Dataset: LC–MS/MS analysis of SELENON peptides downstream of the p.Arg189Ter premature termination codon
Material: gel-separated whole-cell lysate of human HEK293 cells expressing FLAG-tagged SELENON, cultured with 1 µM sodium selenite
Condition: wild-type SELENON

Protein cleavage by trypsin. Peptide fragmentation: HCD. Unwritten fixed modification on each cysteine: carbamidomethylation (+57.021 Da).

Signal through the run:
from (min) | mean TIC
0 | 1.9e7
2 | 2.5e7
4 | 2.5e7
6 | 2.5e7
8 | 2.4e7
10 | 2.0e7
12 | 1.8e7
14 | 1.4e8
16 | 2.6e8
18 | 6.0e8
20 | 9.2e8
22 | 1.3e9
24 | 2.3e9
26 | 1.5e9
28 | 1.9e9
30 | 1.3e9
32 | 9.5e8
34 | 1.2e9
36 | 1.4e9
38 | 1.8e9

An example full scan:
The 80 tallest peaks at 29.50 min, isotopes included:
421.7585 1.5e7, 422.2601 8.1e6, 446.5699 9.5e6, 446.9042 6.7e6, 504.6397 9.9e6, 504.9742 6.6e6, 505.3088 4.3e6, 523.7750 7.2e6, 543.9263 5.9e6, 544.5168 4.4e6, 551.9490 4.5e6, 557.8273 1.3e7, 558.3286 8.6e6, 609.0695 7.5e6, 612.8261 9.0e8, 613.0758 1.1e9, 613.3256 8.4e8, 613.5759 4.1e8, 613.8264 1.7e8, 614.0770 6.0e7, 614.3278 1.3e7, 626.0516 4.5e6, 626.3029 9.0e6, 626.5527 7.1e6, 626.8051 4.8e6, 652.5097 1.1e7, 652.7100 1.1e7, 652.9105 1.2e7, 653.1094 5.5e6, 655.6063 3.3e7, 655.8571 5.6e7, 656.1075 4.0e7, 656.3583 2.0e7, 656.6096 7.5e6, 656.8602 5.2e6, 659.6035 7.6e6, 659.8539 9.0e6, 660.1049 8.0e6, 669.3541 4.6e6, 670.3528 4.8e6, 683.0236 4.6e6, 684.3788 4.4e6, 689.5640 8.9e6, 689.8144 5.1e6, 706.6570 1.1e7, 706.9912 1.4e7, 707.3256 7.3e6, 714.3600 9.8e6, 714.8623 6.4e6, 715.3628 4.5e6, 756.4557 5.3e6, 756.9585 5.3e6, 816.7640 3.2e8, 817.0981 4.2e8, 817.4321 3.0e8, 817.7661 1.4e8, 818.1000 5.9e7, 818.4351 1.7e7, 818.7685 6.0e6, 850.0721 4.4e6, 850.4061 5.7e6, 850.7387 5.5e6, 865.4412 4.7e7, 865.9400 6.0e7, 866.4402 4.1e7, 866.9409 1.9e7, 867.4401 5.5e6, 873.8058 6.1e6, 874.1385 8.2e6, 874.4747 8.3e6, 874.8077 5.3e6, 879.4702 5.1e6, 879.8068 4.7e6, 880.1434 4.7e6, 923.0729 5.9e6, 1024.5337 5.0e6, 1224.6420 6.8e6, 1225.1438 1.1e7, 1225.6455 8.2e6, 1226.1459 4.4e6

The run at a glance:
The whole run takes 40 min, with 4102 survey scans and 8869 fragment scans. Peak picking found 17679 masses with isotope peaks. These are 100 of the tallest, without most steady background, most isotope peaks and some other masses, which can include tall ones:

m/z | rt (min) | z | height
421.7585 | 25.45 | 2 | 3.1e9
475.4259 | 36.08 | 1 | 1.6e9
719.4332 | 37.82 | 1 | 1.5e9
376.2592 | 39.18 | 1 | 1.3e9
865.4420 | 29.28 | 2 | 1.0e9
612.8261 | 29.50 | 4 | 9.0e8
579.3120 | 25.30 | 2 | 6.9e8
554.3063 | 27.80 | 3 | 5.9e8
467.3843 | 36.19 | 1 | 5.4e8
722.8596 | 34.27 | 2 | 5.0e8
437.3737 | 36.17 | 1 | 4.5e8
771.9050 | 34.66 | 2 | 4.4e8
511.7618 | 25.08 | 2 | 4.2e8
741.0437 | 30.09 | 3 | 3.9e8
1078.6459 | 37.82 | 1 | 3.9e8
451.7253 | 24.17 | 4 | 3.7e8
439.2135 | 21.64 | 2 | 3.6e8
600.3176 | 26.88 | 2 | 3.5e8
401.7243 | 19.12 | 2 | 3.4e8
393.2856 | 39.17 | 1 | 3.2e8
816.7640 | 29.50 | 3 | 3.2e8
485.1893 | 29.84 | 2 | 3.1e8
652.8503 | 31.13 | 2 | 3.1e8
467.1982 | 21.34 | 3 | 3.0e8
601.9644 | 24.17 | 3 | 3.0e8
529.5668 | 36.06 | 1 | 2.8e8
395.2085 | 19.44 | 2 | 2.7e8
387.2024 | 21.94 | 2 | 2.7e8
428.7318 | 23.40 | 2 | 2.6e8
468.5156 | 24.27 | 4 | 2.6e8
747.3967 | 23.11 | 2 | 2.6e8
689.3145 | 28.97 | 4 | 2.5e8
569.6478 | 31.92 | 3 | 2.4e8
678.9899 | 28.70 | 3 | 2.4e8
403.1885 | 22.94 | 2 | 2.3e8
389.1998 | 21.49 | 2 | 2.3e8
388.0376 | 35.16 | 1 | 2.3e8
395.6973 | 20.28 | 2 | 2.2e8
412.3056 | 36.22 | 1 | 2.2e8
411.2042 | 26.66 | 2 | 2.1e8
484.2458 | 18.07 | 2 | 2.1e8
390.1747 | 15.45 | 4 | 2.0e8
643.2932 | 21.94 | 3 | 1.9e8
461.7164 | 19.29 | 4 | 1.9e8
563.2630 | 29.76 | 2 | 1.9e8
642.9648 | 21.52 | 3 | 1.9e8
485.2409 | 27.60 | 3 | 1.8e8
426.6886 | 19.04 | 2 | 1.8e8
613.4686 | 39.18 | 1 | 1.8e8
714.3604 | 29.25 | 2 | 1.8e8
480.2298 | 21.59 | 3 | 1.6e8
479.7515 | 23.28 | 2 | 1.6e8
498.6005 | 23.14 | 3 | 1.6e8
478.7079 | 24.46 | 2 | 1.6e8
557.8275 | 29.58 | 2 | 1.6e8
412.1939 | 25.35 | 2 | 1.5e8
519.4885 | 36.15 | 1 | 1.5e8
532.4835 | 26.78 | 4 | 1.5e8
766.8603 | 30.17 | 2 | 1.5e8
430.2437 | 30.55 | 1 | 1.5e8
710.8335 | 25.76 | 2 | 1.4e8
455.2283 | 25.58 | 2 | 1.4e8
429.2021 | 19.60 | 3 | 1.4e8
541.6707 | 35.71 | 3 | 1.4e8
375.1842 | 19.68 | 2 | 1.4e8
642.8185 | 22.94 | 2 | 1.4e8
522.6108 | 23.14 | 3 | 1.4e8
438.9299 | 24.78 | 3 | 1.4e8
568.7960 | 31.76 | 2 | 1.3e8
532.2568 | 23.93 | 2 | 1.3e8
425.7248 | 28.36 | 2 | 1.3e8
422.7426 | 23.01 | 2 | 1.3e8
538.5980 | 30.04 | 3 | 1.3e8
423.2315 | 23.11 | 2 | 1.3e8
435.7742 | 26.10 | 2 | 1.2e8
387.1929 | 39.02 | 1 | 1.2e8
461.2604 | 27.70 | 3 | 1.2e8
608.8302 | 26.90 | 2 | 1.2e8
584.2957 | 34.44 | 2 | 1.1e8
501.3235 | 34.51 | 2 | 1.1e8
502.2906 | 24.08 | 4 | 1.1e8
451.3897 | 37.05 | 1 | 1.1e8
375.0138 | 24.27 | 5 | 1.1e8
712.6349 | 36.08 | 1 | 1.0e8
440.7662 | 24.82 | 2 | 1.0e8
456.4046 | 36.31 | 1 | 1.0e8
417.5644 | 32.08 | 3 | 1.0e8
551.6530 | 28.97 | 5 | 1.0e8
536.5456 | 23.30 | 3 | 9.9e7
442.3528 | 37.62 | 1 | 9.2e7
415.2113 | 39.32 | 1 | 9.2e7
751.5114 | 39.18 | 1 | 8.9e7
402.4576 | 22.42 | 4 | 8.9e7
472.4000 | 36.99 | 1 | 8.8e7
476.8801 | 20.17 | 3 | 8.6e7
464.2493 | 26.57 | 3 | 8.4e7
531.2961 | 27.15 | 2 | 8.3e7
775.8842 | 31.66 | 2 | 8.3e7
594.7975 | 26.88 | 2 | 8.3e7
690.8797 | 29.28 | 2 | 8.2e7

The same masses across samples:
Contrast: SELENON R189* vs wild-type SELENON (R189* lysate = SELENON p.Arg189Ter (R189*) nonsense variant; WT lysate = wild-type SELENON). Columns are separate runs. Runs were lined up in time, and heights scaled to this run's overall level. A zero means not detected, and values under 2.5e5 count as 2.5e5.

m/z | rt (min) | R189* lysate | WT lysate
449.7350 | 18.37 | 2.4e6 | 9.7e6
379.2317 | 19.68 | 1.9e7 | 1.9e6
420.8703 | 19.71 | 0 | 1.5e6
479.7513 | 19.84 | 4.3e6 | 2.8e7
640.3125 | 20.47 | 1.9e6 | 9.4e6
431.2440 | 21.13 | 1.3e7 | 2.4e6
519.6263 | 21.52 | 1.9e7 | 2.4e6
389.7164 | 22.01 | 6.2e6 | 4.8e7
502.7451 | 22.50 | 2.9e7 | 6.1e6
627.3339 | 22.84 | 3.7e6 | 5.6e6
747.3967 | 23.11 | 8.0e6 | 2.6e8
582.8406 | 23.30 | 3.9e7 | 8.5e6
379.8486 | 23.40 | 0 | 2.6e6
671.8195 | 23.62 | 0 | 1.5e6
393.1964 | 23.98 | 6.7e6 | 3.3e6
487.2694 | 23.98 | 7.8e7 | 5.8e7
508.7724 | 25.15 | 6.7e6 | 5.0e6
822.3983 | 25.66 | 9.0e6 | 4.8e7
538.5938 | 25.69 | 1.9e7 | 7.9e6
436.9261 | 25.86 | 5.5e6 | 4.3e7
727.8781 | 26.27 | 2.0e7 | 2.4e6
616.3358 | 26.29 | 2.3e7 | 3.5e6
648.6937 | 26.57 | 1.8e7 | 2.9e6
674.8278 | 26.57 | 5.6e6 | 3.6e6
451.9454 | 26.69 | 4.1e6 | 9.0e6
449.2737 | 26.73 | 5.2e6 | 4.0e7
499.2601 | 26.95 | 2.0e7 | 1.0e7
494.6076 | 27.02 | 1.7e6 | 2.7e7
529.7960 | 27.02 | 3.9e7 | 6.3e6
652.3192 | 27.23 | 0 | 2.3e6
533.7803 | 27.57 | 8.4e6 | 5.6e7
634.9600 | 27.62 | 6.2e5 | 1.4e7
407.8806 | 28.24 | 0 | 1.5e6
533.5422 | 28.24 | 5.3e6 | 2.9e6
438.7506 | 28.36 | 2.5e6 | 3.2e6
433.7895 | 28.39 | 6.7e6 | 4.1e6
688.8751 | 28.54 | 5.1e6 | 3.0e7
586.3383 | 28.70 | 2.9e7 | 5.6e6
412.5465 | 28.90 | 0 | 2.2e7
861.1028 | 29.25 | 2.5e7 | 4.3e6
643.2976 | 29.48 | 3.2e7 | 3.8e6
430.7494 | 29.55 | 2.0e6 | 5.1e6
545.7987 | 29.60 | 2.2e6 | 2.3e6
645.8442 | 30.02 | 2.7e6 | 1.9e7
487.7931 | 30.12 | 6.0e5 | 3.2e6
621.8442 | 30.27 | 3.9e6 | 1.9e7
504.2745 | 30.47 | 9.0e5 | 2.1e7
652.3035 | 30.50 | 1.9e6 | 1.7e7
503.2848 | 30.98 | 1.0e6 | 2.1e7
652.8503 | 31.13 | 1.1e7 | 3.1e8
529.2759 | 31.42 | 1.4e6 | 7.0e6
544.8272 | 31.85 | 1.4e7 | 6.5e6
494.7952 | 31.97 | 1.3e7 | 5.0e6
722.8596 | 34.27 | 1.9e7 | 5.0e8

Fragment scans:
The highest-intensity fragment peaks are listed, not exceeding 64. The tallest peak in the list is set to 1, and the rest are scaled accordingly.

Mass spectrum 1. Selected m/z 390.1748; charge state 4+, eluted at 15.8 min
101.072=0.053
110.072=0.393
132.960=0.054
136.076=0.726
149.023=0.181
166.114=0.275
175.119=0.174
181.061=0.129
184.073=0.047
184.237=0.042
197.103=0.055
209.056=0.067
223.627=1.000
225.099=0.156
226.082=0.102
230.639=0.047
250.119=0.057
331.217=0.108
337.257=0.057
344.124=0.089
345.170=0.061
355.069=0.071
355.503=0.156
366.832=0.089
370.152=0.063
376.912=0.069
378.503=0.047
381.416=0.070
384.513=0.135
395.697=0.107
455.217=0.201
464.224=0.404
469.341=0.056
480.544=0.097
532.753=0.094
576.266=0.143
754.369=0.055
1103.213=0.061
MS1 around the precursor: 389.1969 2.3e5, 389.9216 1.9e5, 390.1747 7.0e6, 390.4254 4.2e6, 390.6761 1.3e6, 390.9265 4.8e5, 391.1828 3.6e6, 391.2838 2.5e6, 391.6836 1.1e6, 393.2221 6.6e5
Candidates:
1. ENYSHHTQDDRR (secure, 99%)
Assigned peaks:
m/z 223.627: y3++
m/z 136.076: imm Y
m/z 464.224: y7++
m/z 110.072: imm H
m/z 166.114: y2++
m/z 455.217: y7-H2O++
m/z 175.119: y1
m/z 355.503: y8+++
m/z 225.099: int SH
m/z 576.266: y9++
m/z 384.513: y9+++
m/z 331.217: y2
m/z 395.697: y6++
m/z 226.082: b2-H2O
m/z 532.753: y8++
m/z 345.170: y5++
m/z 197.103: int SH-CO
m/z 101.072: imm Q

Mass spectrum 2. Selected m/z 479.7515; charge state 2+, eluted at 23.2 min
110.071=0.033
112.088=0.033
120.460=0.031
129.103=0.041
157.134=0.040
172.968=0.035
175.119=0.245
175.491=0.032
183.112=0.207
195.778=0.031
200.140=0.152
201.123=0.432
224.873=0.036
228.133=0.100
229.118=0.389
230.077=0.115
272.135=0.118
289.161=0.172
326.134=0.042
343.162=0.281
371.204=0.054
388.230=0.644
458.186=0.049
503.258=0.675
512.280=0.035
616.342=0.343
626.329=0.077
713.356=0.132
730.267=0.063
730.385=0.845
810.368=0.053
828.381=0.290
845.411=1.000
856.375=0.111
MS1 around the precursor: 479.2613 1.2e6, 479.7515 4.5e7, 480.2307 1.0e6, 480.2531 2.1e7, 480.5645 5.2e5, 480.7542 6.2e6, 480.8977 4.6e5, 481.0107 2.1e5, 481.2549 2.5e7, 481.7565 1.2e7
Candidates:
1. IDNLDVNR (secure, 99%)
Assigned peaks:
m/z 845.411: y7
m/z 730.385: y6
m/z 503.258: y4
m/z 388.230: y3
m/z 201.123: a2
m/z 229.118: b2
m/z 616.342: y5
m/z 828.381: y7-NH3
m/z 343.162: b3
m/z 175.119: y1
m/z 289.161: y2
m/z 200.140: int NL-CO
m/z 713.356: y6-NH3
m/z 272.135: y2-NH3
m/z 230.077: int DN
m/z 228.133: int NL
m/z 371.204: y3-NH3
m/z 458.186: int DNLD
m/z 326.134: b3-NH3
m/z 112.088: imm R-NH3

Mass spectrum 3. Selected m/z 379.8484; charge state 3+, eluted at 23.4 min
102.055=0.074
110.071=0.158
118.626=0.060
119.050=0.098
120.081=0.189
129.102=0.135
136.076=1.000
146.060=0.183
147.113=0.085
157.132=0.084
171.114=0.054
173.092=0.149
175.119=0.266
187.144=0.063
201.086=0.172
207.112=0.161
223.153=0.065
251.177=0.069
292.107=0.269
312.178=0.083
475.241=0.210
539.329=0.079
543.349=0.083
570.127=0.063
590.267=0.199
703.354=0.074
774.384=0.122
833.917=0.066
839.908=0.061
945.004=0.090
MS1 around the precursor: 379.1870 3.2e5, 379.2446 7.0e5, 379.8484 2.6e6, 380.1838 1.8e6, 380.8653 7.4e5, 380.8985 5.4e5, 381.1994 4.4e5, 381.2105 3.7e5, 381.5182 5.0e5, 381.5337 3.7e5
Candidates:
1. YAEALDYHR (secure, 99%)
Assigned peaks:
m/z 136.076: imm Y
m/z 175.119: y1
m/z 475.241: y3
m/z 590.267: y4
m/z 201.086: int AE
m/z 207.112: a2
m/z 110.071: imm H
m/z 173.092: int AE-CO
m/z 774.384: y6
m/z 312.178: y2
m/z 703.354: y5
m/z 102.055: imm E

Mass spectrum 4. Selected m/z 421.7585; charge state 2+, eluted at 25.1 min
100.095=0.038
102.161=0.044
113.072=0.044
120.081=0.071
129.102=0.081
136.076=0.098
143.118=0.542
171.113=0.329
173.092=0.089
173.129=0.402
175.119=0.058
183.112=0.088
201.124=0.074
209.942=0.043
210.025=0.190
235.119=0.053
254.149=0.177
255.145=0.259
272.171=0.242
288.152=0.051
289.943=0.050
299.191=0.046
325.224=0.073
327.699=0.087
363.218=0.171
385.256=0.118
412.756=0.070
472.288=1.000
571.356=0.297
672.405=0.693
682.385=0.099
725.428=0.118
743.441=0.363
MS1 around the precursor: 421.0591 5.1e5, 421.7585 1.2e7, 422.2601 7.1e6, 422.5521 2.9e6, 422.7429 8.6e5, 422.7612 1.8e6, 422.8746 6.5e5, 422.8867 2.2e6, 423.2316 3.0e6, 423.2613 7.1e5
Candidates:
1. VATVSLPR (secure, 99%)
Assigned peaks:
m/z 472.288: y4
m/z 672.405: y6
m/z 143.118: a2
m/z 173.129: int TV-CO
m/z 743.441: y7
m/z 171.113: b2
m/z 255.145: y2-NH3
m/z 272.171: y2
m/z 254.149: b3-H2O
m/z 363.218: y7-H2O++
m/z 385.256: y3
m/z 725.428: y7-H2O
m/z 173.092: int AT
m/z 183.112: int TV-H2O
m/z 327.699: y6-H2O++
m/z 201.124: int TV
m/z 412.756: parent-H2O++
m/z 175.119: y1

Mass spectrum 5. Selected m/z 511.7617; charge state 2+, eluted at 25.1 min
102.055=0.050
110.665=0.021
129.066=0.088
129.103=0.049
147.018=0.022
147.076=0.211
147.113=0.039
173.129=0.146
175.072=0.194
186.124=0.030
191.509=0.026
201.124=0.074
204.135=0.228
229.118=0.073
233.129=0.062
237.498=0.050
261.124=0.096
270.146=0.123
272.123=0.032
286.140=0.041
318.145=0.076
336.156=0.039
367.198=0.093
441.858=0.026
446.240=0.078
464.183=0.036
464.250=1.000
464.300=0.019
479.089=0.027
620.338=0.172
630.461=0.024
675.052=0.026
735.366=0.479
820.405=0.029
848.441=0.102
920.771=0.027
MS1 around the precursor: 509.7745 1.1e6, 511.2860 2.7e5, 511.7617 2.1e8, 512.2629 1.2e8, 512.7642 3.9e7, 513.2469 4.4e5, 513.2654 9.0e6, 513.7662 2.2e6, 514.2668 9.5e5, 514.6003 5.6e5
Candidates:
1. STFKPEEGK (probable, 90%)
Assigned peaks:
m/z 464.250: b4
m/z 204.135: y2
m/z 446.240: b4-H2O
m/z 318.145: b3-H2O
m/z 102.055: imm E
m/z 129.103: y1-H2O
m/z 147.113: y1
m/z 336.156: b3
m/z 186.124: y2-H2O

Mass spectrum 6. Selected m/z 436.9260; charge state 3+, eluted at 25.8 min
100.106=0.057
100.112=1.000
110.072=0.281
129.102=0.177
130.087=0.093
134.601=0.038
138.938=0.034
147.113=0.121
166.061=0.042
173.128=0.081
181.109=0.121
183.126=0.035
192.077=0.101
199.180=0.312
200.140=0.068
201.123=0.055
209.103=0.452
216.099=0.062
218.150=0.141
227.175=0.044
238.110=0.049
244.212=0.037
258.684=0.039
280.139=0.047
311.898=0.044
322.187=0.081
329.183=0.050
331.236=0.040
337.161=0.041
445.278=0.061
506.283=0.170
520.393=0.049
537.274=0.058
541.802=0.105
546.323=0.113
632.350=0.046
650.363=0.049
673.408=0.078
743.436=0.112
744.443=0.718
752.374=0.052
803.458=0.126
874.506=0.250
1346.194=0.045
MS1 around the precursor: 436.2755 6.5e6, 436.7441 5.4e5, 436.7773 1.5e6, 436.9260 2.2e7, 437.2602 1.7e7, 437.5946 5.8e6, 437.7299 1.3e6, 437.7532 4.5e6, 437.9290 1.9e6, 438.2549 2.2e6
Candidates:
1. LIAHAGSLTNLAK (secure, 99%)
Assigned peaks:
m/z 199.180: a2
m/z 110.072: imm H
m/z 874.506: y9
m/z 129.102: y1-H2O
m/z 506.283: y10++
m/z 218.150: y2
m/z 803.458: y8
m/z 147.113: y1
m/z 546.323: y5
m/z 541.802: y11++
m/z 130.087: y1-NH3
m/z 322.187: int IAH
m/z 200.140: y2-H2O
m/z 216.099: int AGS
m/z 445.278: y4
m/z 201.123: y2-NH3
m/z 329.183: int LTN
m/z 650.363: b7
m/z 280.139: int AHA
m/z 632.350: b7-H2O
m/z 227.175: b2
m/z 337.161: int AHAG
m/z 331.236: y3

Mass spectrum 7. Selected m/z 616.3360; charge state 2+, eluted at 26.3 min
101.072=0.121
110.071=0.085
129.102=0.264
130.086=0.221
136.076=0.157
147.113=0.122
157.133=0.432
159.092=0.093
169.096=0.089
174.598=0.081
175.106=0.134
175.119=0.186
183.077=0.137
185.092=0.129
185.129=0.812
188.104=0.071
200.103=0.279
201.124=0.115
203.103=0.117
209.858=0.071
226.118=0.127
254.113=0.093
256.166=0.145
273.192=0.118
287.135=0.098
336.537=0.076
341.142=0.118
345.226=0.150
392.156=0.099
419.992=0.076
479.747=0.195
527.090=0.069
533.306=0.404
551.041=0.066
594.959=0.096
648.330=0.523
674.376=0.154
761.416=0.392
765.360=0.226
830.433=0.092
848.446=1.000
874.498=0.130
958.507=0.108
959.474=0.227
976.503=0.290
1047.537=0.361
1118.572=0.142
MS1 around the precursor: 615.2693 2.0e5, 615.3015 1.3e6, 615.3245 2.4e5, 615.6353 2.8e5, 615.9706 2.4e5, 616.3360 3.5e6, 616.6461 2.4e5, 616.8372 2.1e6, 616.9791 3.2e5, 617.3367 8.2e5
Candidates:
1. LAAQSLDTSGLR (secure, 99%)
Assigned peaks:
m/z 848.446: y8
m/z 185.129: b2
m/z 648.330: y6
m/z 157.133: a2
m/z 533.306: y5
m/z 761.416: y7
m/z 1047.537: y10
m/z 976.503: y9
m/z 200.103: int AQ
m/z 959.474: y9-NH3
m/z 479.747: y9-H2O++
m/z 175.119: y1
m/z 345.226: y3
m/z 256.166: b3
m/z 1118.572: y11
m/z 101.072: imm Q
m/z 201.124: int SL
m/z 287.135: int AQS
m/z 830.433: y8-H2O

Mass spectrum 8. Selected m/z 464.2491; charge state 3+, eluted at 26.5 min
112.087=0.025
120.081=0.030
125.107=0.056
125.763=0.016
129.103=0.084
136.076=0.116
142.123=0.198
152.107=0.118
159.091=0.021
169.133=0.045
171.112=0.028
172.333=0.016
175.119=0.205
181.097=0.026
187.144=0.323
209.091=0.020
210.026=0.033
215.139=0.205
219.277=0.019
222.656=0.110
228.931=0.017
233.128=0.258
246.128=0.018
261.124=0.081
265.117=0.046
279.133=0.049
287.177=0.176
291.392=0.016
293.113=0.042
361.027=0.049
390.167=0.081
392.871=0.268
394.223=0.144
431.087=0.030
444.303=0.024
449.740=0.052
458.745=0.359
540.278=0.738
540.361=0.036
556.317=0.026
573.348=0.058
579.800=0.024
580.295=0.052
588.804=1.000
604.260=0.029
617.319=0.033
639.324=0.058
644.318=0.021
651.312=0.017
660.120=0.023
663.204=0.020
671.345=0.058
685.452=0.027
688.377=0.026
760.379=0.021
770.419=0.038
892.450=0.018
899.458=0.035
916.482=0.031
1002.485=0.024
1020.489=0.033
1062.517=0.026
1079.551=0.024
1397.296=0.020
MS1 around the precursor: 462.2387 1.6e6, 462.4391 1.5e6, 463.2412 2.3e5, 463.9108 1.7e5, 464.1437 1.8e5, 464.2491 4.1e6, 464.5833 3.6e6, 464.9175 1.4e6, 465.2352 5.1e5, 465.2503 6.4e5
Candidates:
1. LTPYEVDELRR (secure, 99%)
Assigned peaks:
m/z 588.804: y9++
m/z 540.278: y8++
m/z 458.745: y7++
m/z 187.144: a2
m/z 392.871: y9+++
m/z 233.128: int PY-CO
m/z 175.119: y1
m/z 215.139: b2
m/z 287.177: y4++
m/z 394.223: y6++
m/z 136.076: imm Y
m/z 222.656: y3++
m/z 261.124: int PY
m/z 390.167: int PYE
m/z 671.345: y5-NH3
m/z 639.324: y10++
m/z 573.348: y4
m/z 449.740: y7-H2O++
m/z 580.295: y9-NH3++
m/z 265.117: int YE-CO
m/z 293.113: int YE
m/z 770.419: y6-NH3
m/z 899.458: y7-NH3
m/z 916.482: y7
m/z 604.260: int PYEVD
m/z 1062.517: y8-NH3
m/z 688.377: y5
m/z 556.317: y4-NH3
m/z 112.087: imm R-NH3
m/z 1079.551: y8
m/z 444.303: y3
m/z 579.800: y9-H2O++

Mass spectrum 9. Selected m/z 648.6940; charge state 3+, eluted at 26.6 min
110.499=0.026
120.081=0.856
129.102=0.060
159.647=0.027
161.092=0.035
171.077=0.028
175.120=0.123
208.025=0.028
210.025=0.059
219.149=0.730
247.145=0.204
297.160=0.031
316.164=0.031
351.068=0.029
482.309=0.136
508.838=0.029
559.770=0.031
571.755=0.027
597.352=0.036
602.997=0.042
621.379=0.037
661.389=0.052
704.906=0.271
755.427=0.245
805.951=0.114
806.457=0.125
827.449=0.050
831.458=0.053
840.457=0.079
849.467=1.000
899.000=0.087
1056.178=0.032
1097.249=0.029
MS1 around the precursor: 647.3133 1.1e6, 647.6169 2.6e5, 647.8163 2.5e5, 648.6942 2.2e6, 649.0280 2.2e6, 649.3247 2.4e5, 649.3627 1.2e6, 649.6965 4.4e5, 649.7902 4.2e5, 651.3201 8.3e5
Candidates:
1. FVSTTSQNTQLVRPPIR (secure, 99%)
Assigned peaks:
m/z 849.467: y15++
m/z 120.081: imm F
m/z 219.149: a2
m/z 704.906: y12++
m/z 755.427: y13++
m/z 247.145: b2
m/z 482.309: y4
m/z 806.457: y14++ isotope
m/z 175.120: y1
m/z 805.951: y14++
m/z 899.000: y16++
m/z 840.457: y15-H2O++
m/z 661.389: y11++
m/z 621.379: y5-NH3
m/z 597.352: y10++
m/z 316.164: b3-H2O

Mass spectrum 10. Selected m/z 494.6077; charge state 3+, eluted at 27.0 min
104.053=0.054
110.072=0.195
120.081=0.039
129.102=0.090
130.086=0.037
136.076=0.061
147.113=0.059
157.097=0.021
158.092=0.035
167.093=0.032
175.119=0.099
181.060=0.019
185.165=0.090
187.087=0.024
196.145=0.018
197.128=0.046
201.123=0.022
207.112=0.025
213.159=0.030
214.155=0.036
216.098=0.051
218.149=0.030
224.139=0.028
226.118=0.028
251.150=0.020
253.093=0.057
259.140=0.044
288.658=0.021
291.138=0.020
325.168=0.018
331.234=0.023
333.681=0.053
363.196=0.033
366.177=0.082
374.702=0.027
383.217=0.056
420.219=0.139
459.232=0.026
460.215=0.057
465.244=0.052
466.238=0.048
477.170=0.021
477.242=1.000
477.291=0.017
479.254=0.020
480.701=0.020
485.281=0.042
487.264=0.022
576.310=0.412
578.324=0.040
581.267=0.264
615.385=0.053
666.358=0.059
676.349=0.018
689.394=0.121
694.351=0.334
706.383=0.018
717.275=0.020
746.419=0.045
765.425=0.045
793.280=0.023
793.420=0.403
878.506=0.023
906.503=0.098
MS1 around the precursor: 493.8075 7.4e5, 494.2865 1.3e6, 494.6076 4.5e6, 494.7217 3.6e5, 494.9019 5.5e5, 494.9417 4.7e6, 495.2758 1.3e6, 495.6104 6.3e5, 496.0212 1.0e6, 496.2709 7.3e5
Candidates:
1. SQIHDIVLVGGSTR (secure, 99%)
Assigned peaks:
m/z 477.242: y5
m/z 576.310: y6
m/z 793.420: b7
m/z 694.351: b6
m/z 581.267: b5
m/z 110.072: imm H
m/z 420.219: y4
m/z 689.394: y7
m/z 175.119: y1
m/z 906.503: b8
m/z 185.165: int IV-CO
m/z 129.102: int VG-CO
m/z 366.177: int IHD
m/z 666.358: a6
m/z 253.093: int HD
m/z 460.215: y5-NH3
m/z 465.244: int HDIV
m/z 216.098: b2
m/z 466.238: b4
m/z 765.425: a7
m/z 259.140: y2-NH3
m/z 158.092: y1-NH3
m/z 363.196: y3
m/z 213.159: int IV
m/z 459.232: y5-H2O
m/z 878.506: a8
m/z 288.658: y6++
m/z 157.097: int VG
m/z 251.150: int IH
m/z 291.138: b5++

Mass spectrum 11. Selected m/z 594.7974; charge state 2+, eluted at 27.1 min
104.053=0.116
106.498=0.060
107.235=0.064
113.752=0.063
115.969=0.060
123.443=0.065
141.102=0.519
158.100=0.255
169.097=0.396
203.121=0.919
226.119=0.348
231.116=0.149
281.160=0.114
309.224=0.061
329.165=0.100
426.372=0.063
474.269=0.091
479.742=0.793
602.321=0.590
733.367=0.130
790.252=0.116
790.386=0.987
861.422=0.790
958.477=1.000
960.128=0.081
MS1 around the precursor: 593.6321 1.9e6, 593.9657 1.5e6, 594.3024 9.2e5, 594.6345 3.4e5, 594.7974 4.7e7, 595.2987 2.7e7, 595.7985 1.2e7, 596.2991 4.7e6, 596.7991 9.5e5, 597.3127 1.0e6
Candidates:
1. MVPAGMGAGLER (secure, 99%)
Assigned peaks:
m/z 958.477: y10
m/z 790.386: y8
m/z 203.121: a2
m/z 479.742: y10++
m/z 861.422: y9
m/z 602.321: y6
m/z 141.102: int PA-CO
m/z 169.097: int PA
m/z 226.119: int PAG
m/z 231.116: b2
m/z 733.367: y7
m/z 104.053: imm M
m/z 474.269: y4

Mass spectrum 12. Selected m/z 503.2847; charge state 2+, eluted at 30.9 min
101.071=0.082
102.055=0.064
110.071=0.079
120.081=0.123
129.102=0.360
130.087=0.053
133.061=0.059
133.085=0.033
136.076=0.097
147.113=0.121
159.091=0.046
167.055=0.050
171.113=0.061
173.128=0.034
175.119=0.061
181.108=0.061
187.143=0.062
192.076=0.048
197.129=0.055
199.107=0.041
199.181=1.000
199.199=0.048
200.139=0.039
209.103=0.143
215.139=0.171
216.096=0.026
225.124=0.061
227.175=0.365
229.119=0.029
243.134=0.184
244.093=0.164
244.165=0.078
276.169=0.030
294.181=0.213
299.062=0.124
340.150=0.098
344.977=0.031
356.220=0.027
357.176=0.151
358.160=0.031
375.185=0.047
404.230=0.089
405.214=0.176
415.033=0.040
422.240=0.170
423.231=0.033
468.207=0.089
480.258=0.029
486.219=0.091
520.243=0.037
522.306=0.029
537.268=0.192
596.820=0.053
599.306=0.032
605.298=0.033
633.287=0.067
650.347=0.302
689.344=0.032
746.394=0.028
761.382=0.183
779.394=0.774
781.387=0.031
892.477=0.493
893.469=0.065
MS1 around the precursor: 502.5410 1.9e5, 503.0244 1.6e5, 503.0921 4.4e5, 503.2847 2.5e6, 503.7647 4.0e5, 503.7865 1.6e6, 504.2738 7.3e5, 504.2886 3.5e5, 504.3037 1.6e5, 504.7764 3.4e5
Candidates:
1. ILELDQFK (secure, 99%)
Assigned peaks:
m/z 199.181: a2
m/z 779.394: y6
m/z 892.477: y7
m/z 227.175: b2
m/z 129.102: y1-H2O
m/z 650.347: y5
m/z 294.181: y2
m/z 537.268: y4
m/z 243.134: int LE
m/z 761.382: y6-H2O
m/z 405.214: y3-NH3
m/z 215.139: int LE-CO
m/z 422.240: y3
m/z 244.093: int DQ
m/z 357.176: int LDQ
m/z 120.081: imm F
m/z 147.113: y1
m/z 340.150: int ELD-H2O
m/z 486.219: int ELDQ
m/z 404.230: y3-H2O
m/z 101.071: imm Q
m/z 102.055: imm E
m/z 225.124: int LE-H2O
m/z 130.087: y1-NH3
m/z 520.243: y4-NH3
m/z 358.160: int ELD
m/z 276.169: y2-H2O
m/z 229.119: int LD
m/z 356.220: b3
m/z 216.096: int DQ-CO

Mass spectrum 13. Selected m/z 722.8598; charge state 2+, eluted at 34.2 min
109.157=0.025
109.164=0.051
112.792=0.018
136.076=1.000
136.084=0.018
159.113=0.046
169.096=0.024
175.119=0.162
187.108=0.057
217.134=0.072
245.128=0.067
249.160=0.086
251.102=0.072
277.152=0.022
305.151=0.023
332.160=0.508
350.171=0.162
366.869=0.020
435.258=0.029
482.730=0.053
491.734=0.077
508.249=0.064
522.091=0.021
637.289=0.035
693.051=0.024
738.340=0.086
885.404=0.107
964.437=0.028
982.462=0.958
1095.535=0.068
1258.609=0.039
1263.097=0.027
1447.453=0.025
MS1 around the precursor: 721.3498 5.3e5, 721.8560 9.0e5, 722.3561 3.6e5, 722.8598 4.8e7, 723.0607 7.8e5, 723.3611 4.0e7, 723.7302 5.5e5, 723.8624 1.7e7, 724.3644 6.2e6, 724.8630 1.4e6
Candidates:
1. VSYLPFTEAFDR (secure, 99%)
Assigned peaks:
m/z 136.076: imm Y
m/z 982.462: y8
m/z 332.160: b3-H2O
m/z 175.119: y1
m/z 350.171: b3
m/z 885.404: y7
m/z 249.160: int YL-CO
m/z 738.340: y6
m/z 491.734: y8++
m/z 217.134: int PF-CO
m/z 251.102: int SY
m/z 1095.535: y9
m/z 245.128: int PF
m/z 508.249: y4
m/z 187.108: b2
m/z 482.730: y8-H2O++
m/z 159.113: a2
m/z 1258.609: y10
m/z 637.289: y5
m/z 964.437: y8-H2O
m/z 169.096: b2-H2O
m/z 277.152: int YL

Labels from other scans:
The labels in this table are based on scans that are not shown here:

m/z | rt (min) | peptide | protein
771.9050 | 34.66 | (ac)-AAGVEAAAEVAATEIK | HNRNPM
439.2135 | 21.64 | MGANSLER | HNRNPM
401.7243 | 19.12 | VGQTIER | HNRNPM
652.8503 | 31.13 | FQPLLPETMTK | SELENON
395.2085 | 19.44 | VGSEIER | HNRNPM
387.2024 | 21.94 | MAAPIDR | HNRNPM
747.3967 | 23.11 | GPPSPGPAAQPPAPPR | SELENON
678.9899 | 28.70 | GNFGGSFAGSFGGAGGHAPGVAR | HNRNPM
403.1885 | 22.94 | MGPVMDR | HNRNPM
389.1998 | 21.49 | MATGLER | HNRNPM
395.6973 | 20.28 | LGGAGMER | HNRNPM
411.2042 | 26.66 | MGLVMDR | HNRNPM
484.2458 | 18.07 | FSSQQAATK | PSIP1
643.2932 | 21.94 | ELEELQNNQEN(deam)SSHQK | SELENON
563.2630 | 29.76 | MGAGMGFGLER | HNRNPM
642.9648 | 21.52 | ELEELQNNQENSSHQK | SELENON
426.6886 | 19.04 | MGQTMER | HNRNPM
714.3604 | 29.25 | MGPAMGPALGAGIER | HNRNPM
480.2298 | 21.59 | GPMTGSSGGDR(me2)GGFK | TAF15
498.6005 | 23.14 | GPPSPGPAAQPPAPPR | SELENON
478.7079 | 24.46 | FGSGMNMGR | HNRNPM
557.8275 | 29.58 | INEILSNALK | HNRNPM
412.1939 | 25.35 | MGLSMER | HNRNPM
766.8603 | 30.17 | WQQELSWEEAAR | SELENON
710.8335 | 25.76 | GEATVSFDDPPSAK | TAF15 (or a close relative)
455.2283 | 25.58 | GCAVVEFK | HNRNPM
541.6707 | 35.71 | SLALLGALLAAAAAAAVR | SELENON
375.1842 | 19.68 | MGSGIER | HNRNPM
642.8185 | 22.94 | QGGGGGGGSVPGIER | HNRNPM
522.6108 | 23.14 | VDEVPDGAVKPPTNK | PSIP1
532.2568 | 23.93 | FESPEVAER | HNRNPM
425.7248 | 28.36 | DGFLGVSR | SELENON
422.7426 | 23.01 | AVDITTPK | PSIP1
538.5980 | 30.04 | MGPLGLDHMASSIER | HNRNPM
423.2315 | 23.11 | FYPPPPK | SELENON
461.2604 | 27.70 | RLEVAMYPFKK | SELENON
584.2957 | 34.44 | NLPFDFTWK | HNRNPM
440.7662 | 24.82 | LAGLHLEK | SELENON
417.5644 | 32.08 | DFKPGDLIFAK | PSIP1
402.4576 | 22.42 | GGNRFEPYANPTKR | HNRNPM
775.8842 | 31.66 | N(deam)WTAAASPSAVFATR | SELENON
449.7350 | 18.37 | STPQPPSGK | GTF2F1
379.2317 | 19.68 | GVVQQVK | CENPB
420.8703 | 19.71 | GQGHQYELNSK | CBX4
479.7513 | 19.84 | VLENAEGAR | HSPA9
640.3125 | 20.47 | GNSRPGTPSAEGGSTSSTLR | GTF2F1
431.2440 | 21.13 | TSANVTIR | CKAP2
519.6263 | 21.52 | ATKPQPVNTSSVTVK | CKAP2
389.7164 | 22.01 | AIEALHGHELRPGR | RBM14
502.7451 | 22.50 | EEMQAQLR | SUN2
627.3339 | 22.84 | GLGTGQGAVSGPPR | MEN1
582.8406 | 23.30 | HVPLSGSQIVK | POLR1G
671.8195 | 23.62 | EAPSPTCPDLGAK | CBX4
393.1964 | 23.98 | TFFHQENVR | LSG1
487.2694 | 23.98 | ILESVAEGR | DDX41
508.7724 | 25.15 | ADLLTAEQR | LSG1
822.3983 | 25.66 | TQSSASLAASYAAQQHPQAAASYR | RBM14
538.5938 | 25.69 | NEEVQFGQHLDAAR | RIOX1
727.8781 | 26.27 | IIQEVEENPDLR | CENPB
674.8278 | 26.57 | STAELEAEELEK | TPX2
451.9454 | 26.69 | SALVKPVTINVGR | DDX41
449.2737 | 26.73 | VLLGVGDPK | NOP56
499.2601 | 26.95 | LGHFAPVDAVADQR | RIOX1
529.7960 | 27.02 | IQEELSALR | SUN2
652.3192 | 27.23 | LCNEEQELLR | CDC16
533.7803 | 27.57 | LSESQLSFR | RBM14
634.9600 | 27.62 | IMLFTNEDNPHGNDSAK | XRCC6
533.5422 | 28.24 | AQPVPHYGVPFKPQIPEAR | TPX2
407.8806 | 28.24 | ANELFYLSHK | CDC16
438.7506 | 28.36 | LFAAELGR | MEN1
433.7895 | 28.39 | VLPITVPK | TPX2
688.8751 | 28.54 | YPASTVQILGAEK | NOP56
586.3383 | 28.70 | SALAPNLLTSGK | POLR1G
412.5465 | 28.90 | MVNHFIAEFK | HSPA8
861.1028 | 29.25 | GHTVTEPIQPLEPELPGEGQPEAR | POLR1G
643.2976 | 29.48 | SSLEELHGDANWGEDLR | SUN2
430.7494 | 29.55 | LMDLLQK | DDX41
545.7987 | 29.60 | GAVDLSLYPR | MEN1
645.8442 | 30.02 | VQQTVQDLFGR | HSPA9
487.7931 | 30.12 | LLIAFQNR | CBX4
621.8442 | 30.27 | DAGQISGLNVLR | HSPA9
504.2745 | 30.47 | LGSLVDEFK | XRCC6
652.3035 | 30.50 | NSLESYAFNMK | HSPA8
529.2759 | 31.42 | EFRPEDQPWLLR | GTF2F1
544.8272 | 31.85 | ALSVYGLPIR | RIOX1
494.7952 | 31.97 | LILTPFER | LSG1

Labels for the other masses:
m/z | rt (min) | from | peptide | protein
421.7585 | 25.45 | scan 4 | VATVSLPR | Trypsin (P00761) of Sus scrofa, a contaminant
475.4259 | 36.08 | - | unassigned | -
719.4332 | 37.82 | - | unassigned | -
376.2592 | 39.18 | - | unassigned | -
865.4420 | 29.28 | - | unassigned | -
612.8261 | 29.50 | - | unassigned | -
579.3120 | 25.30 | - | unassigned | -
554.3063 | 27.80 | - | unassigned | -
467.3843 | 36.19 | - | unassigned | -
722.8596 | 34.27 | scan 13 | VSYLPFTEAFDR | SELENON
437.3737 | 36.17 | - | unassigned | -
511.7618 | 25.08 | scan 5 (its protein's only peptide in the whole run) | STFKPEEGK | DCBLD2 (rests on one peptide)
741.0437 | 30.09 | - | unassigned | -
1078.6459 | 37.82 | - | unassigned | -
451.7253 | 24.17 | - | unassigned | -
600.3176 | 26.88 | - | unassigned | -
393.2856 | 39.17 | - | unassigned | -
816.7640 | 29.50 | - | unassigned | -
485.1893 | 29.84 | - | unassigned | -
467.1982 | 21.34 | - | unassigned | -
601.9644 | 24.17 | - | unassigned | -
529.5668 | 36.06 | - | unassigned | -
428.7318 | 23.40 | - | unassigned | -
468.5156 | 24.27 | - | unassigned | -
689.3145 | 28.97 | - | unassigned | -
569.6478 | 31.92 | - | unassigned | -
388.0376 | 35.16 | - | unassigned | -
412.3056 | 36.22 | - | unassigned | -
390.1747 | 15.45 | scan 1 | ENYSHHTQDDRR | TAF15
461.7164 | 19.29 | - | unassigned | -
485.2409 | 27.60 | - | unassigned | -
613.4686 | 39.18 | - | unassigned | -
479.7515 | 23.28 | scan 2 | IDNLDVNR | PSIP1
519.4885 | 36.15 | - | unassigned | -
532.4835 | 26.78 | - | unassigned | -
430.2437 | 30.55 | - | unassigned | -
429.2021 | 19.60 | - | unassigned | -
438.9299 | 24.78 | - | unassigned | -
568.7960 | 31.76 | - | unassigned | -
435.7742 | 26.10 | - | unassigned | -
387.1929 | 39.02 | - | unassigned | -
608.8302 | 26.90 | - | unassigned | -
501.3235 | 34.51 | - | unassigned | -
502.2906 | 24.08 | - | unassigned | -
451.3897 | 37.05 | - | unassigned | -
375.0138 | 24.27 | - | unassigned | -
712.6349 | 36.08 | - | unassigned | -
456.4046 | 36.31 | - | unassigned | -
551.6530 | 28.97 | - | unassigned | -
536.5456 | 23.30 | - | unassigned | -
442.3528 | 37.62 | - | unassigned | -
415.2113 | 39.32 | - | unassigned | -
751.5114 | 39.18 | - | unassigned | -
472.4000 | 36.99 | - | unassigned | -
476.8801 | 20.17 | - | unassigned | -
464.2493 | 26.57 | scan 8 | LTPYEVDELRR | DDX17
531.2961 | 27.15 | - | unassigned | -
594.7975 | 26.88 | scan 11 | MVPAGMGAGLER | HNRNPM
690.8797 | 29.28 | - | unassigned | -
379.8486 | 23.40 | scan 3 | YAEALDYHR | CDC16
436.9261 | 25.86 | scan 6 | LIAHAGSLTNLAK | NOP56
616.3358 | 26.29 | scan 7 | LAAQSLDTSGLR | CENPB
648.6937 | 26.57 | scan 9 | FVSTTSQNTQLVRPPIR | CKAP2
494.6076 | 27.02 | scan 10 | SQIHDIVLVGGSTR | HSPA8
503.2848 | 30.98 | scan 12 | ILELDQFK | XRCC6

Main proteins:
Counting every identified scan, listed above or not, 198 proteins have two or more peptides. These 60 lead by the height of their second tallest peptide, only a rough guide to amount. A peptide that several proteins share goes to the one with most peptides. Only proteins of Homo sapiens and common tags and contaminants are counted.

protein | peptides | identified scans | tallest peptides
Heterogeneous nuclear ribonucleoprotein M (HNRNPM, P52272) | 62 | 519 | 4.4e8 3.6e8 3.4e8
Selenoprotein N (SELENON, Q9NZV5) | 34 | 227 | 5.0e8 3.1e8 2.6e8
PC4 and SFRS1-interacting protein (PSIP1, O75475) | 46 | 160 | 2.1e8 1.6e8 1.4e8
TATA-binding protein-associated factor 2N (TAF15, Q92804) | 19 | 73 | 2.0e8 1.6e8 1.4e8
Probable ATP-dependent RNA helicase DDX17 (DDX17, Q92841) | 39 | 110 | 8.4e7 7.9e7 7.0e7
ATP-dependent RNA helicase DDX3X (DDX3X, O00571) | 44 | 137 | 7.4e7 6.2e7 6.0e7
Heterogeneous nuclear ribonucleoprotein R (HNRNPR, O43390) | 30 | 74 | 7.8e7 5.2e7 5.0e7
RNA-binding protein 14 (RBM14, Q96PK6) | 35 | 81 | 5.6e7 5.0e7 4.8e7
WD repeat-containing protein 43 (WDR43, Q15061) | 30 | 66 | 5.9e7 4.7e7 4.2e7
GTP-binding protein 4 (GTPBP4, Q9BZE4) | 36 | 86 | 4.7e7 4.1e7 3.9e7
Heat shock cognate 71 kDa protein (HSPA8, P11142) | 34 | 66 | 4.5e7 4.1e7 3.4e7
Nucleolar protein 56 (NOP56, O00567) | 35 | 71 | 4.3e7 4.0e7 3.0e7
Heterochromatin protein 1-binding protein 3 (HP1BP3, Q5SSJ5) | 32 | 62 | 7.8e7 3.7e7 3.6e7
DBIRD complex subunit ZNF326 (ZNF326, Q5BKZ1) | 32 | 63 | 3.7e7 3.5e7 2.8e7
Endoplasmic reticulum chaperone BiP (HSPA5, P11021) | 34 | 59 | 5.8e7 3.0e7 2.8e7
Stress-70 protein, mitochondrial (HSPA9, P38646) | 40 | 67 | 4.2e7 2.8e7 2.4e7
Protein Red (IK, Q13123) | 34 | 66 | 3.2e7 2.7e7 2.2e7
Heterogeneous nuclear ribonucleoprotein Q (SYNCRIP, O60506) | 22 | 42 | 3.1e7 2.6e7 1.8e7
Trypsin (P00761, Sus scrofa), a common contaminant | 4 | 80 | 3.1e9 2.4e7 2.0e7
Methyl-CpG-binding protein 2 (MECP2, P51608) | 26 | 40 | 2.5e7 2.3e7 1.1e7
Something about silencing protein 10 (UTP3, Q9NQZ2) | 17 | 27 | 2.6e7 2.2e7 2.2e7
X-ray repair cross-complementing protein 6 (XRCC6, P12956) | 31 | 50 | 2.1e7 2.1e7 1.7e7
Keratin, type II cytoskeletal 1 (KRT1, P04264), a common contaminant | 24 | 36 | 2.2e7 2.1e7 1.9e7
Prelamin-A/C (LMNA, P02545) | 40 | 61 | 2.4e7 2.0e7 1.9e7
ATP-dependent RNA helicase DDX18 (DDX18, Q9NVP1) | 26 | 49 | 2.4e7 2.0e7 1.8e7
Polyadenylate-binding protein 1 (PABPC1, P11940) | 26 | 45 | 2.8e7 1.9e7 1.9e7
Keratin, type I cytoskeletal 10 (KRT10, P13645), a common contaminant | 18 | 24 | 2.3e7 1.5e7 1.4e7
Poly(A)-specific ribonuclease PARN (PARN, O95453) | 21 | 28 | 1.4e7 1.3e7 1.1e7
Matrin-3 (MATR3, P43243) | 15 | 20 | 1.4e7 1.3e7 9.4e6
Histone H2B type 1-D (H2BC5, P58876) (or a close relative) | 4 | 6 | 1.8e7 1.3e7 3.5e6
WD repeat-containing protein 46 (WDR46, O15213) | 23 | 31 | 1.4e7 1.2e7 1.2e7
Protein regulator of cytokinesis 1 (PRC1, O43663) | 22 | 28 | 2.0e7 1.2e7 8.5e6
Heat shock 70 kDa protein 1A (HSPA1A, P0DMV8) | 19 | 28 | 1.3e7 1.2e7 1.1e7
Rac GTPase-activating protein 1 (RACGAP1, Q9H0H5) | 21 | 25 | 1.3e7 1.2e7 1.1e7
Lamina-associated polypeptide 2, isoform alpha (TMPO, P42166) | 30 | 43 | 1.2e7 1.1e7 9.8e6
Kinesin-like protein KIF22 (KIF22, Q14807) | 31 | 34 | 1.1e7 1.1e7 1.0e7
Metastasis-associated protein MTA2 (MTA2, O94776) | 23 | 29 | 1.2e7 1.1e7 1.1e7
Nucleolar and coiled-body phosphoprotein 1 (NOLC1, Q14978) | 21 | 26 | 1.3e7 1.1e7 1.1e7
Nucleolin (NCL, P19338) | 18 | 21 | 1.2e7 1.1e7 1.1e7
Cleavage and polyadenylation specificity factor subunit 6 (CPSF6, Q16630) | 15 | 21 | 1.8e7 1.1e7 1.0e7
Histone H2A type 1-A (H2AC1, Q96QV6) (or a close relative) | 3 | 4 | 1.1e7 1.1e7 3.4e6
Spermatid perinuclear RNA-binding protein (STRBP, Q96SI9) | 29 | 35 | 1.1e7 1.0e7 1.0e7
Nucleolar protein 10 (NOL10, Q9BSC4) | 20 | 24 | 1.2e7 9.9e6 8.4e6
General transcription factor IIF subunit 1 (GTF2F1, P35269) | 21 | 25 | 9.7e6 9.4e6 9.4e6
Histone acetyltransferase KAT7 (KAT7, O95251) | 18 | 23 | 1.0e7 9.3e6 4.8e6
Histone H4 (H4C1, P62805) | 5 | 7 | 1.3e7 9.3e6 8.0e6
Probable ATP-dependent RNA helicase DDX41 (DDX41, Q9UJV9) | 23 | 24 | 5.8e7 9.0e6 5.4e6
Eukaryotic translation initiation factor 4B (EIF4B, P23588) | 17 | 26 | 9.0e6 8.7e6 5.6e6
Ribosomal oxygenase 1 (RIOX1, Q9H6W3) | 13 | 15 | 1.0e7 8.7e6 7.9e6
Metastasis-associated protein MTA1 (MTA1, Q13330) | 18 | 19 | 9.1e6 8.4e6 5.4e6
Nuclear RNA export factor 1 (NXF1, Q9UBU9) | 22 | 25 | 1.0e7 8.2e6 7.1e6
Nuclear speckle splicing regulatory protein 1 (NSRP1, Q9H0G5) | 17 | 24 | 7.8e6 7.6e6 7.3e6
Polyadenylate-binding protein 4 (PABPC4, Q13310) | 12 | 13 | 9.8e6 7.4e6 6.7e6
Sterile alpha motif domain-containing protein 1 (SAMD1, Q6SPF0) | 13 | 15 | 8.6e6 7.0e6 5.9e6
Trifunctional enzyme subunit alpha, mitochondrial (HADHA, P40939) | 25 | 28 | 7.2e6 6.4e6 5.7e6
Keratin, type II cytoskeletal 2 epidermal (KRT2, P35908), a common contaminant | 12 | 12 | 6.6e6 6.4e6 5.5e6
Serine/arginine-rich splicing factor 4 (SRSF4, Q08170) | 8 | 9 | 9.4e6 6.4e6 5.3e6
Thyroid hormone receptor-associated protein 3 (THRAP3, Q9Y2W1) | 14 | 15 | 7.5e6 6.2e6 4.5e6
SUN domain-containing protein 2 (SUN2, Q9UH99) | 17 | 18 | 6.3e6 6.1e6 3.8e6
Histone H1.2 (H1-2, P16403) | 5 | 7 | 1.2e7 6.0e6 5.6e6

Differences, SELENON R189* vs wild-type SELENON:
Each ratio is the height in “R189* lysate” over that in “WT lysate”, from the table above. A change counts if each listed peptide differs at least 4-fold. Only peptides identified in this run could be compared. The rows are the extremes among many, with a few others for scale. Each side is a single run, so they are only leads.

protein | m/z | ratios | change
Major centromere autoantigen B (CENPB, P07199) | 616.3358, 727.8781, 379.2317 | 6.6, 8.3, 10 | up in R189* lysate
Cytoskeleton-associated protein 2 (CKAP2, Q8WWK9) | 648.6937, 431.2440, 519.6263 | 6.2, 5.4, 7.9 | up in R189* lysate
SUN domain-containing protein 2 (SUN2, Q9UH99) | 529.7960, 502.7451, 643.2976 | 6.2, 4.8, 8.4 | up in R189* lysate
DNA-directed RNA polymerase I subunit RPA34 (POLR1G, O15446) | 582.8406, 586.3383, 861.1028 | 4.6, 5.2, 5.8 | up in R189* lysate
Ribosomal oxygenase 1 (RIOX1, Q9H6W3) | 499.2601, 538.5938, 544.8272 | 2, 2.4, 2.2 | no clear difference
Large subunit GTPase 1 homolog (LSG1, Q9H089) | 494.7952, 508.7724, 393.1964 | 2.6, 1.3, 2.03 | no clear difference
Targeting protein for Xklp2 (TPX2, Q9ULW0) | 433.7895, 674.8278, 533.5422 | 1.6, 1.6, 1.8 | no clear difference
Menin (MEN1, O00255) | 627.3339, 438.7506, 545.7987 | 0.66, 0.78, 0.96 | no clear difference
Probable ATP-dependent RNA helicase DDX41 (DDX41, Q9UJV9) | 487.2694, 451.9454, 430.7494 | 1.3, 0.46, 0.39 | no clear difference
General transcription factor IIF subunit 1 (GTF2F1, P35269) | 449.7350, 640.3125, 529.2759 | 0.247, 0.2, 0.2 | down in R189* lysate
E3 SUMO-protein ligase CBX4 (CBX4, O00257) | 487.7931, 671.8195, 420.8703 | 0.19, under 0.17, under 0.17 | down in R189* lysate
Stress-70 protein, mitochondrial (HSPA9, P38646) | 479.7513, 645.8442, 621.8442 | 0.15, 0.14, 0.21 | down in R189* lysate
RNA-binding protein 14 (RBM14, Q96PK6) | 533.7803, 822.3983, 389.7164 | 0.15, 0.19, 0.13 | down in R189* lysate
Nucleolar protein 56 (NOP56, O00567) | 436.9261, 449.2737, 688.8751 | 0.13, 0.13, 0.17 | down in R189* lysate
Cell division cycle protein 16 homolog (CDC16, Q13042) | 379.8486, 652.3192, 407.8806 | under 0.096, under 0.11, under 0.17 | down in R189* lysate, where it was not detected
Heat shock cognate 71 kDa protein (HSPA8, P11142) | 494.6076, 412.5465, 652.3035 | 0.063, under 0.011, 0.11 | down in R189* lysate
X-ray repair cross-complementing protein 6 (XRCC6, P12956) | 503.2848, 504.2745, 634.9600 | 0.048, 0.043, 0.044 | down in R189* lysate
Selenoprotein N (SELENON, Q9NZV5) | 722.8596, 652.8503, 747.3967 | 0.038, 0.035, 0.031 | down in R189* lysate